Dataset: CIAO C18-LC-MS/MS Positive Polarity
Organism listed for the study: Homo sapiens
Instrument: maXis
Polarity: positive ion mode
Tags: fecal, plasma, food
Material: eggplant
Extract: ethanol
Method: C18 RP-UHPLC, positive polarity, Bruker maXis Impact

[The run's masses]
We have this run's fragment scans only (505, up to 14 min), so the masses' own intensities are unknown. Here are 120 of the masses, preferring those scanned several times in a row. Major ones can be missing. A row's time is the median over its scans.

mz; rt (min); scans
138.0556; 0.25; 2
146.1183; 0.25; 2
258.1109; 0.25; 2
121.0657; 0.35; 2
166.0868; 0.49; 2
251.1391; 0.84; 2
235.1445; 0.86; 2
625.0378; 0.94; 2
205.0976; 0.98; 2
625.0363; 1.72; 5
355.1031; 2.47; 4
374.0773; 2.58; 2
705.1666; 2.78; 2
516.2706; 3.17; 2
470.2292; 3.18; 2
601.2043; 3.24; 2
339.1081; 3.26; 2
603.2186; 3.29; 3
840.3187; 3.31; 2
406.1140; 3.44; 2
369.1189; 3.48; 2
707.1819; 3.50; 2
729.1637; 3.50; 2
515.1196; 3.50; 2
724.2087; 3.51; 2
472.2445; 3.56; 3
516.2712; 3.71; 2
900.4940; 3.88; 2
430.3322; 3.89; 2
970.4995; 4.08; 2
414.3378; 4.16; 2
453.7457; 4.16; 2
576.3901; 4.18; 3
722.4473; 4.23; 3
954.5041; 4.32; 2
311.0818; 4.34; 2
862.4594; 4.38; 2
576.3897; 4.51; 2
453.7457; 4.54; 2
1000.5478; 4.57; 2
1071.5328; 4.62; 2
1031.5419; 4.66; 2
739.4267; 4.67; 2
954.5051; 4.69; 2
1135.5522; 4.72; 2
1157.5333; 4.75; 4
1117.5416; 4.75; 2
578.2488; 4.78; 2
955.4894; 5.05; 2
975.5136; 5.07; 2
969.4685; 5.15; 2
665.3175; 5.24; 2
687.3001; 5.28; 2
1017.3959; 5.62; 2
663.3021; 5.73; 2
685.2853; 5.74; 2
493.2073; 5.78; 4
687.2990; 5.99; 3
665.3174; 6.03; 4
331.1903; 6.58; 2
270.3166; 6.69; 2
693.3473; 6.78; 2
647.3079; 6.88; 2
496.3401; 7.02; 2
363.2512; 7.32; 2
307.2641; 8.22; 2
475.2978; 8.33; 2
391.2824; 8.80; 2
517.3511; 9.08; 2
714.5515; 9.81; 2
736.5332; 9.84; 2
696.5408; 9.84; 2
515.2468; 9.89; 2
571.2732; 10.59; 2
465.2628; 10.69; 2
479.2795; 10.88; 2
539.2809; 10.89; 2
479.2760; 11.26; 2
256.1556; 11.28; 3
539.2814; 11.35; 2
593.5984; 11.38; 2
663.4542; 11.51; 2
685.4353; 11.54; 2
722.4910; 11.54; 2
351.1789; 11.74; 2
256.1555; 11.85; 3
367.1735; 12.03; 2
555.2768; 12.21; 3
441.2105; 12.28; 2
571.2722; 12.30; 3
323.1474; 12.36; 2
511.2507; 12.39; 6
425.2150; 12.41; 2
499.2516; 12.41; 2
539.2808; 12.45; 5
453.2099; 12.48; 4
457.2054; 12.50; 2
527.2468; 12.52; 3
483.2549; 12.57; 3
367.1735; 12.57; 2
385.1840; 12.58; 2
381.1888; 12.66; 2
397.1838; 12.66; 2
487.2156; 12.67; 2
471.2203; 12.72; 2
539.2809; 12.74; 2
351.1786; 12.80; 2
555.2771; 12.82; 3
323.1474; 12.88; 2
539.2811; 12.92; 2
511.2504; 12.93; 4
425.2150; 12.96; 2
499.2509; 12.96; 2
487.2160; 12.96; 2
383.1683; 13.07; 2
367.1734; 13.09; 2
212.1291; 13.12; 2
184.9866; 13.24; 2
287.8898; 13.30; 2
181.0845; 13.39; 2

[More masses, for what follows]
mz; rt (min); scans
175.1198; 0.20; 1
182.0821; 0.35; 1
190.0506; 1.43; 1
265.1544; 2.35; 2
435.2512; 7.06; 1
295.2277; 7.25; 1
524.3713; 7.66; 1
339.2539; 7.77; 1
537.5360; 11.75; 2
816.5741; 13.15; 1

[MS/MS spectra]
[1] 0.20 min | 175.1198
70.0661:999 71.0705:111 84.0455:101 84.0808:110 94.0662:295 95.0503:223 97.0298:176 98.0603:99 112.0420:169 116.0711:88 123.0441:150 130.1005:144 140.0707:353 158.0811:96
Assigned product ions: 116.0711 C5H10NO2+, 98.0603 C5H8NO+, 84.0808 C5H10N+, 84.0455 C4H6NO+, 70.0661 C4H8N+. [M+H]+ of C6H14N4O2; best candidate, uncertain: Arginine, NC(N)=NCCCC(N)C(=O)O.

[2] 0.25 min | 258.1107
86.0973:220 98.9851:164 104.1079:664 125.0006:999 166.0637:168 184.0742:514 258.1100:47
Peaks explained: 184.0742 C5H15NO4P+, 166.0637 C5H13NO3P+, 125.0006 C2H6O4P+, 104.1079 C5H14NO+, 98.9851 H4O4P+, 86.0973 C5H12N+. Level 2: Glycero-3-phosphocholine | C8H20NO6P | [M+H]+ | C[N+](C)(C)CCOP(=O)([O-])OCC(O)CO

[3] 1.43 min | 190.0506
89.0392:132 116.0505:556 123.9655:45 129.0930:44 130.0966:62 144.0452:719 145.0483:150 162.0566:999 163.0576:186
The precursor loses CO (carbon monoxide) to 162.0566, CH2O2 (formic acid (or H2O + CO)) to 144.0452. Tentative: Kynurenic acid (C10H7NO3, [M+H]+), O=C(O)c1cc(O)c2ccccc2n1, or a close isomer.

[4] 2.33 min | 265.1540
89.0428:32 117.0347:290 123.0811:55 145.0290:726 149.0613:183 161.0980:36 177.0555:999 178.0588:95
Assigned ions: 177.0555 C10H9O3+, 145.0290 C9H5O2+. [M+H]+ of Feruloylputrescine (C14H20N2O3); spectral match. NCCCCNC(=O)C=Cc1ccc(O)c(OC)c1

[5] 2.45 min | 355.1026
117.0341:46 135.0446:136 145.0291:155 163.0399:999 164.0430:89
Fragments: 163.0399 C9H7O3+, 145.0291 C9H5O2+, 135.0446 C8H7O2+, 117.0341 C8H5O+. Chlorogenic Acid, C16H18O9, [M+H]+, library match (level 2). SMILES O=C(C=Cc1ccc(O)c(O)c1)OC1CC(O)(C(=O)O)CC(O)C1O Ambiguous: Cryptochlorogenic acid (O=C(C=Cc1ccc(O)c(O)c1)OC1C(O)CC(O)(C(=O)O)CC1O) fits too. Class: Organic oxygen compounds / Organooxygen compounds.

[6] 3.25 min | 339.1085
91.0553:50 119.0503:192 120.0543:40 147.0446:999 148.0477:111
Diagnostic: 147.0446 coumaroyl acylium, 91.0553 benzyl/tropylium. Neutral formula C16H18O8 ([M+H]+); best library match 1,3,4-trihydroxy-5-[(E)-3-(4-hydroxyphenyl)prop-2-enoyl]oxycyclohexane-1-carboxylic acid, SMILES O=C(C=Cc1ccc(O)cc1)OC1CC(O)(C(=O)O)CC(O)C1O. Ambiguous: 4-P-Coumaroylquinic acid (O=C(C=Cc1ccc(O)cc1)OC1C(O)CC(O)(C(=O)O)CC1O) fits too. (Organic oxygen compounds > Organooxygen compounds)

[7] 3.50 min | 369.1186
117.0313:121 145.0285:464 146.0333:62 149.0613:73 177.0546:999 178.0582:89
Fragments: 177.0546 C10H9O3+, 145.0285 C9H5O2+. Level 2: 4-Feruloylquinic acid | C17H20O9 | [M+H]+ | c1(C=CC(=O)OC2C(O)CC(O)(C(=O)O)CC2O)ccc(O)c(OC)c1 The isomer 3-O-Feruloylquinic acid (COc1cc(C=CC(=O)OC2CC(O)(C(=O)O)CC(O)C2O)ccc1O) fits about as well. Belongs to Organic oxygen compounds > Organooxygen compounds.

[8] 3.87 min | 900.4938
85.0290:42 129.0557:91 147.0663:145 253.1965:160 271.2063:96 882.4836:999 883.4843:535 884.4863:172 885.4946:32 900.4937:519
Neutral losses: H2O to 882.4836. Fragments: 882.4836 C45H72NO16+, 253.1965 C19H25+. Tentatively CC1CNC2(OC3CC4C5CC=C6CC(OC7OC(CO)C(O)C(OC8OC(CO)C(O)C(O)C8O)C7OC7OC(C)C(O)C(O)C7O)CCC6(C)C5CCC4(C)C3C2C)C(O)C1 or a related isomer (C45H73NO17, [M+H]+). Class: Steroids and steroid derivatives.

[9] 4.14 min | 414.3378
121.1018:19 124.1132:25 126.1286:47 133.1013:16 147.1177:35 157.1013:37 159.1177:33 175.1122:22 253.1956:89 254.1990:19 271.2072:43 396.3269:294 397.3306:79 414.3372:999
Fragment formulas: 396.3269 C27H42NO+, 271.2072 C19H27O+, 253.1956 C19H25+, 126.1286 C8H16N+. [M+H]+ of C27H43NO2. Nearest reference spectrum Solasodine, CC1CCC2(NC1)OC1CC3C4CC=C5CC(O)CCC5(C)C4CCC3(C)C1C2C; the fit is partial, so an isomer is as likely. Compound class: Lipids and lipid-like molecules / Steroids and steroid derivatives.

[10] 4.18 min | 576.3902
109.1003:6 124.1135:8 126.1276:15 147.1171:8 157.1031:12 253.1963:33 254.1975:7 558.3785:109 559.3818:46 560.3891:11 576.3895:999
Neutral losses: H2O to 558.3785. Tentatively 3beta-{O-glucopyranosyloxy}-22alphaN-spirosol-5-ene, CC1CCC2(NC1)OC1CC3C4CC=C5CC(OC6OC(CO)C(O)C(O)C6O)CCC5(C)C4CCC3(C)C1C2C or a related isomer (C33H53NO7, [M+H]+). Class: Steroids and steroid derivatives.

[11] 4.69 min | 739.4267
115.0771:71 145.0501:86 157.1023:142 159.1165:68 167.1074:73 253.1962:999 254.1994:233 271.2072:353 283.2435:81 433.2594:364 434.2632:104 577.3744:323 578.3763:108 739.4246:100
Neutral losses: C6H10O5 to 577.3744. Peaks explained: 433.2594 C25H37O6+, 253.1962 C19H25+. Tentatively CC(CCC1(O)OC2CC3C4CC=C5CC(OC6OC(CO)C(O)C(O)C6O)CCC5(C)C4CCC3(C)C2C1C)COC1OC(CO)C(O)C(O)C1O or a related isomer (C39H64O14, [M+H-H2O]+). Class: Steroids and steroid derivatives.
Candidates, with the chance of each: CC(CCC1(O)OC2CC3C4CC=C5CC(OC6OC(CO)C(O)C(O)C6O)CCC5(C)C4CCC3(C)C2C1C)COC1OC(CO)C(O)C(O)C1O as [M+H-H2O]+, p=13%; Funkioside C, CC1CCC2(OC1)OC1CC3C4CC=C5CC(OC6OC(CO)C(OC7OC(CO)C(O)C(O)C7O)C(O)C6O)CCC5(C)C4CCC3(C)C1C2C as [M+H]+, p=13%; Melongoside F, CC1CCC2(OC1)OC1CC3C4CC=C5CC(OC6OC(CO)C(O)C(O)C6OC6OC(CO)C(O)C(O)C6O)CCC5(C)C4CCC3(C)C1C2C as [M+H]+, p=7%; CC1CCC2(OC1)OC1CC3C4CC=C5CC(OC6OC(CO)C(O)C(OC7OC(CO)C(O)C(O)C7O)C6O)CCC5(C)C4CCC3(C)C1C2C as [M+H]+, p=4%; none of these, p=63%

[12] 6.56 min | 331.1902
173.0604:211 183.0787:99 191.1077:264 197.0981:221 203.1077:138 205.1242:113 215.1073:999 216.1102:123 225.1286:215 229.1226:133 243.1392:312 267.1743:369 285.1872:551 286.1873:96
Losses: CH2O2 (formic acid (or H2O + CO)) to 285.1872, C4H8O2 (C4H8O2) to 243.1392. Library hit: carnosol; C20H26O4; [M+H]+; CC(C)c1cc2c(c(O)c1O)C13CCCC(C)(C)C1CC2OC3=O. Compound class: Lipids and lipid-like molecules / Prenol lipids.

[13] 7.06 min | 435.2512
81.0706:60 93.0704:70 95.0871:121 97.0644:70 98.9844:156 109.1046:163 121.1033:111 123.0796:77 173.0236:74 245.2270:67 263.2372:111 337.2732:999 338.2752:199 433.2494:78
Neutral losses: H3PO4 to 337.2732. A weak lead: LPA 18:2, C21H39O7P, [M+H]+.

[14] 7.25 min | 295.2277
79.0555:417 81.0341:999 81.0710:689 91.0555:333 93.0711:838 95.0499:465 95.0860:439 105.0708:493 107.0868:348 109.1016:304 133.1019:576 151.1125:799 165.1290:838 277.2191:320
Neutral losses: H2O to 277.2191. Peaks explained: 165.1290 C11H17O+, 151.1125 C10H15O+, 133.1019 C10H13+, 93.0711 C7H9+, 81.0710 C6H9+, 81.0341 C5H5O+. A weak lead: FA 18:3;O, C18H30O3, [M+H]+.

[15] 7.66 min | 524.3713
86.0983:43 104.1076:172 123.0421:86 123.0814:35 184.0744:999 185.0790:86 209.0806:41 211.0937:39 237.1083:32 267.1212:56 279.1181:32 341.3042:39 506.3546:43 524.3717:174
Peaks explained: 184.0744 C5H15NO4P+, 104.1076 C5H14NO+, 86.0983 C5H12N+. Level 3: LPC 18:0 | C26H54NO7P | [M+H]+.

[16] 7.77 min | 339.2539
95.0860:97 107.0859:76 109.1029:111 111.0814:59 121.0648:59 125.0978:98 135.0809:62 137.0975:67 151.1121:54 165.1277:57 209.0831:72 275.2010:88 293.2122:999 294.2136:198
Neutral losses: C2H6O to 293.2122. Assigned product ions: 293.2122 C18H29O3+, 109.1029 C8H13+. A weak lead: FA 18:3;O2 ethyl ester, C20H34O4, [M+H]+.

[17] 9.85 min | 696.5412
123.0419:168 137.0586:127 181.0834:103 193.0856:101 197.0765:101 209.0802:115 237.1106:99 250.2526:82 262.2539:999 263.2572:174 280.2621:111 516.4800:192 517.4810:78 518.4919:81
Assigned product ions: 518.4919 C34H64NO2+, 516.4800 C34H62NO2+, 262.2539 C18H32N+, 250.2526 C17H32N+, 209.0802 C11H13O4+, 193.0856 C11H13O3+. Lipid HexCer 34:2;O3 (C40H75NO9, [M+H-H2O]+); chains and positions are not fixed.

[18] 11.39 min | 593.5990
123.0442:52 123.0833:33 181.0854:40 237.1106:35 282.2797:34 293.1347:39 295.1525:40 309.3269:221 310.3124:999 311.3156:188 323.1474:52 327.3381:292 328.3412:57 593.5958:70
Assigned ions: 327.3381 C20H43N2O+, 310.3124 C20H40NO+, 309.3269 C20H41N2+. Likely CCCCCCCCCCCCCCCCCC(=O)NCCNC(=O)CCCCCCCCCCCCCCCCC or a close isomer (C38H76N2O2, [M+H]+). Class: Fatty Acyls.

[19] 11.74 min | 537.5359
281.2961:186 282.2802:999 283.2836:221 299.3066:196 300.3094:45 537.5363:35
Peaks explained: 299.3066 C18H39N2O+, 282.2802 C18H36NO+. Tentatively N-[2-(hexadecanoylamino)ethyl]hexadecanamide, CCCCCCCCCCCCCCCC(=O)NCCNC(=O)CCCCCCCCCCCCCCC or a related isomer (C34H68N2O2, [M+H]+).

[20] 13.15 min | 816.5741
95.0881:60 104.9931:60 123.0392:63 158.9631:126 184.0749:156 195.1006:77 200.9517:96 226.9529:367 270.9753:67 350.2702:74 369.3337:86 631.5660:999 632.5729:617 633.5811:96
Assigned ions: 632.5729 C37H79NO4P+, 350.2702 C21H36NO3+, 195.1006 C11H15O3+. Lipid: PS 38:2 (C44H82NO10P, [M+H]+).

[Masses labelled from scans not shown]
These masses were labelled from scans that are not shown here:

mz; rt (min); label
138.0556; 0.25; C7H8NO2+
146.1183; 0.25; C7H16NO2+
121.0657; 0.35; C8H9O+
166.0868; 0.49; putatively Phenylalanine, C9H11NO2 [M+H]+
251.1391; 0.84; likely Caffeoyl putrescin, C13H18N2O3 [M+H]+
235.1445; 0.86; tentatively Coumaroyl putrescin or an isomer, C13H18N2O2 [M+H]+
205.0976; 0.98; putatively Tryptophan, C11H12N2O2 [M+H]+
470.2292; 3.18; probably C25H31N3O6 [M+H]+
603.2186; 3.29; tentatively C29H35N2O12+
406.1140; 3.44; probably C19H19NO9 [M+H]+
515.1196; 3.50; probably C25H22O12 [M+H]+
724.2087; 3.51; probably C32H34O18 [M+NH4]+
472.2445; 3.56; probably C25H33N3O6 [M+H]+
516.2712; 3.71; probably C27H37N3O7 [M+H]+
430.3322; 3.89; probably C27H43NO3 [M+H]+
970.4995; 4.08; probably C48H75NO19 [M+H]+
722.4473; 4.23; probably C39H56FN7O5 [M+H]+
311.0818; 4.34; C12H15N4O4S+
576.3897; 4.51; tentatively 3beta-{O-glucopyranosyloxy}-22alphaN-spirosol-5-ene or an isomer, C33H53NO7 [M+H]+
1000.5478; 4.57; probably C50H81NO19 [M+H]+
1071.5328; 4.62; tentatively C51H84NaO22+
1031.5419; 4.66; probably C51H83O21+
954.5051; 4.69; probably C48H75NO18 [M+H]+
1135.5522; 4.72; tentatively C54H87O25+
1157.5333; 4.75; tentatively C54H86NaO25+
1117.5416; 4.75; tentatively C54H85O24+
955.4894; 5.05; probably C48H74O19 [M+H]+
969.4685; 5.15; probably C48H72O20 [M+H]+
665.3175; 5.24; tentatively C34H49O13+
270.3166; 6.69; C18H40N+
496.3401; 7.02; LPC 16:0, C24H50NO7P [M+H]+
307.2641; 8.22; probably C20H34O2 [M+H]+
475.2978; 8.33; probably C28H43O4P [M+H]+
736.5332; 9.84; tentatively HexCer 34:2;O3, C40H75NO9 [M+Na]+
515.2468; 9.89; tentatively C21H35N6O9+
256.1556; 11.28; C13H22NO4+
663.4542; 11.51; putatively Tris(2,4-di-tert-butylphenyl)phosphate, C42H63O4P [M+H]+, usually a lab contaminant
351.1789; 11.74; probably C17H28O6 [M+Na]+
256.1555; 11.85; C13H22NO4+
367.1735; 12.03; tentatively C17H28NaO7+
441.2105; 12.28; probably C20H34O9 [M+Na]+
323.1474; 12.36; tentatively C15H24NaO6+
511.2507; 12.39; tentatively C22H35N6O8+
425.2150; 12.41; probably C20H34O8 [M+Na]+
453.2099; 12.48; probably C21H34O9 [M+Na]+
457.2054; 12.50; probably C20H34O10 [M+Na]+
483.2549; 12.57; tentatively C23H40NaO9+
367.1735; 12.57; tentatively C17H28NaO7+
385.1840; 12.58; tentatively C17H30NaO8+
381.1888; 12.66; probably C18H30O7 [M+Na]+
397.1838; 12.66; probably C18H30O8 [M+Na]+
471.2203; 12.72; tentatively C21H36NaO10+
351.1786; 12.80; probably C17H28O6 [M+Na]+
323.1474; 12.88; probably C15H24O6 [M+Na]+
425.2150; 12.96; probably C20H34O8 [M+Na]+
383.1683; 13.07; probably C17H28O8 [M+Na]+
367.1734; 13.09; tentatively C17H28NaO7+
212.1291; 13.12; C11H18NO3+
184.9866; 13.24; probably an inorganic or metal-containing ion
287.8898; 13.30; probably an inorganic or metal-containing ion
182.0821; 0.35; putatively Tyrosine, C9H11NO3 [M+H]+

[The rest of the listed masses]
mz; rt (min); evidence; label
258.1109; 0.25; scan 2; putatively Glycero-3-phosphocholine, C8H20NO6P [M+H]+
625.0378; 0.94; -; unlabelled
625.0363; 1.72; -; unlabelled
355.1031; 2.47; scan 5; putatively Chlorogenic Acid or an isomer, C16H18O9 [M+H]+
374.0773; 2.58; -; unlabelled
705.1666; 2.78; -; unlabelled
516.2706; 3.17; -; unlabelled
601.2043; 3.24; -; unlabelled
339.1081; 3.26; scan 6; putatively 1,3,4-trihydroxy-5-[(E)-3-(4-hydroxyphenyl)prop-2-enoyl]oxycyclohexane-1-carboxylic acid or an isomer, C16H18O8 [M+H]+
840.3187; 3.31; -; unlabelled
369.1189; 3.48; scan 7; putatively 4-Feruloylquinic acid or an isomer, C17H20O9 [M+H]+
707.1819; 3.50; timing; probably [M+H]+ of the molecule that gives 724.2087 (C32H34O18)
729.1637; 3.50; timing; probably [M+Na]+ of the molecule that gives 724.2087 (C32H34O18)
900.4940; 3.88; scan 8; tentatively CC1CNC2(OC3CC4C5CC=C6CC(OC7OC(CO)C(O)C(OC8OC(CO)C(O)C(O)C8O)C7OC7OC(C)C(O)C(O)C7O)CCC6(C)C5CCC4(C)C3C2C)C(O)C1 or an isomer, C45H73NO17 [M+H]+
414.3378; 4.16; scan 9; tentatively Solasodine or an isomer, C27H43NO2 [M+H]+
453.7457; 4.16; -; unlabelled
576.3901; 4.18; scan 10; tentatively 3beta-{O-glucopyranosyloxy}-22alphaN-spirosol-5-ene or an isomer, C33H53NO7 [M+H]+
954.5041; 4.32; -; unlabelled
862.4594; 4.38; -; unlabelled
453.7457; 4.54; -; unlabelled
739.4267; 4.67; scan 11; tentatively CC(CCC1(O)OC2CC3C4CC=C5CC(OC6OC(CO)C(O)C(O)C6O)CCC5(C)C4CCC3(C)C2C1C)COC1OC(CO)C(O)C(O)C1O or an isomer, C39H64O14 [M+H-H2O]+
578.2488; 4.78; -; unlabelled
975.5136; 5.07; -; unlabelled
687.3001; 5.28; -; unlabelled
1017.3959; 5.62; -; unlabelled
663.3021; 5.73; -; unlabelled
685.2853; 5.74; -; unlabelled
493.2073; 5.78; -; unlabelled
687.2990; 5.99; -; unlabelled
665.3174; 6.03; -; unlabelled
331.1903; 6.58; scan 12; putatively carnosol, C20H26O4 [M+H]+
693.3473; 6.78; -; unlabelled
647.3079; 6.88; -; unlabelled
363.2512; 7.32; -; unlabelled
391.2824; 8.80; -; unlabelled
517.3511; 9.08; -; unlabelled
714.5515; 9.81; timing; probably [M+H]+ of the molecule that gives 696.5408 (HexCer 34:2;O3)
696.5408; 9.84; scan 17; HexCer 34:2;O3, C40H75NO9 [M+H-H2O]+
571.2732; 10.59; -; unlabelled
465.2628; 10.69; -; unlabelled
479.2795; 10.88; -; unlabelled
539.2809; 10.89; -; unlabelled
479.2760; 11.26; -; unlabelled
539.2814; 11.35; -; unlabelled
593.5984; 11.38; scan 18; likely CCCCCCCCCCCCCCCCCC(=O)NCCNC(=O)CCCCCCCCCCCCCCCCC or an isomer, C38H76N2O2 [M+H]+, usually a lab contaminant
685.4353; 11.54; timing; probably [M+Na]+ of the molecule that gives 663.4542 (putatively Tris(2,4-di-tert-butylphenyl)phosphate), usually a lab contaminant
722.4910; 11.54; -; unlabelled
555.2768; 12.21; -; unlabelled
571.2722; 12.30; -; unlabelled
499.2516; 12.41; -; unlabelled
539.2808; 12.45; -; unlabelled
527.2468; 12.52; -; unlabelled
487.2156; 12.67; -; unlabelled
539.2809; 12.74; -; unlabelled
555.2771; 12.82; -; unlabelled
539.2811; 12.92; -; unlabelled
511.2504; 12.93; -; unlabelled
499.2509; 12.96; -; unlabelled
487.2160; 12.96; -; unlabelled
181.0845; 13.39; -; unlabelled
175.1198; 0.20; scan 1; tentatively Arginine, C6H14N4O2 [M+H]+
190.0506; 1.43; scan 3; tentatively Kynurenic acid or an isomer, C10H7NO3 [M+H]+
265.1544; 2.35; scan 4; putatively Feruloylputrescine, C14H20N2O3 [M+H]+
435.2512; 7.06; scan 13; tentatively LPA 18:2, C21H39O7P [M+H]+
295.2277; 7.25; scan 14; tentatively FA 18:3;O, C18H30O3 [M+H]+
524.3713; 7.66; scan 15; LPC 18:0, C26H54NO7P [M+H]+
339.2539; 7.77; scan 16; tentatively FA 18:3;O2 ethyl ester, C20H34O4 [M+H]+
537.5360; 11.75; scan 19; tentatively N-[2-(hexadecanoylamino)ethyl]hexadecanamide or an isomer, C34H68N2O2 [M+H]+, usually a lab contaminant
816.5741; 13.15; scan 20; PS 38:2, C44H82NO10P [M+H]+

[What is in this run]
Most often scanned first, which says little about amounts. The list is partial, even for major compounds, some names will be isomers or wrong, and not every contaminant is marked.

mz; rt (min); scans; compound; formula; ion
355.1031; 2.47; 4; putatively Chlorogenic Acid or an isomer; C16H18O9; [M+H]+
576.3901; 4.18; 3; tentatively 3beta-{O-glucopyranosyloxy}-22alphaN-spirosol-5-ene or an isomer; C33H53NO7; [M+H]+
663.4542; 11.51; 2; putatively Tris(2,4-di-tert-butylphenyl)phosphate, usually a lab contaminant; C42H63O4P; [M+H]+
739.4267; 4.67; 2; tentatively CC(CCC1(O)OC2CC3C4CC=C5CC(OC6OC(CO)C(O)C(O)C6O)CCC5(C)C4CCC3(C)C2C1C)COC1OC(CO)C(O)C(O)C1O or an isomer; C39H64O14; [M+H-H2O]+
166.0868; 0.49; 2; putatively Phenylalanine; C9H11NO2; [M+H]+
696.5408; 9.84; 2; HexCer 34:2;O3; C40H75NO9; [M+H-H2O]+
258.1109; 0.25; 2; putatively Glycero-3-phosphocholine; C8H20NO6P; [M+H]+
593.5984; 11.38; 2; likely CCCCCCCCCCCCCCCCCC(=O)NCCNC(=O)CCCCCCCCCCCCCCCCC or an isomer, usually a lab contaminant; C38H76N2O2; [M+H]+
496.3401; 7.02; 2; LPC 16:0; C24H50NO7P; [M+H]+
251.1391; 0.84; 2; likely Caffeoyl putrescin; C13H18N2O3; [M+H]+
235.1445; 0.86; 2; tentatively Coumaroyl putrescin or an isomer; C13H18N2O2; [M+H]+
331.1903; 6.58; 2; putatively carnosol; C20H26O4; [M+H]+
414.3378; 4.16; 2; tentatively Solasodine or an isomer; C27H43NO2; [M+H]+
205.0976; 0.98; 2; putatively Tryptophan; C11H12N2O2; [M+H]+
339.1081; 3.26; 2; putatively 1,3,4-trihydroxy-5-[(E)-3-(4-hydroxyphenyl)prop-2-enoyl]oxycyclohexane-1-carboxylic acid or an isomer; C16H18O8; [M+H]+
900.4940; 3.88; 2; tentatively CC1CNC2(OC3CC4C5CC=C6CC(OC7OC(CO)C(O)C(OC8OC(CO)C(O)C(O)C8O)C7OC7OC(C)C(O)C(O)C7O)CCC6(C)C5CCC4(C)C3C2C)C(O)C1 or an isomer; C45H73NO17; [M+H]+
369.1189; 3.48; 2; putatively 4-Feruloylquinic acid or an isomer; C17H20O9; [M+H]+
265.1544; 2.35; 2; putatively Feruloylputrescine; C14H20N2O3; [M+H]+
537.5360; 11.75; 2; tentatively N-[2-(hexadecanoylamino)ethyl]hexadecanamide or an isomer, usually a lab contaminant; C34H68N2O2; [M+H]+
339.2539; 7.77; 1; tentatively FA 18:3;O2 ethyl ester; C20H34O4; [M+H]+
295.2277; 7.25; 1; tentatively FA 18:3;O; C18H30O3; [M+H]+
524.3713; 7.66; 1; LPC 18:0; C26H54NO7P; [M+H]+
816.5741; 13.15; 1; PS 38:2; C44H82NO10P; [M+H]+
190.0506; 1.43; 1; tentatively Kynurenic acid or an isomer; C10H7NO3; [M+H]+
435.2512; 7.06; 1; tentatively LPA 18:2; C21H39O7P; [M+H]+
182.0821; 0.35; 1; putatively Tyrosine; C9H11NO3; [M+H]+
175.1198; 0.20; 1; tentatively Arginine; C6H14N4O2; [M+H]+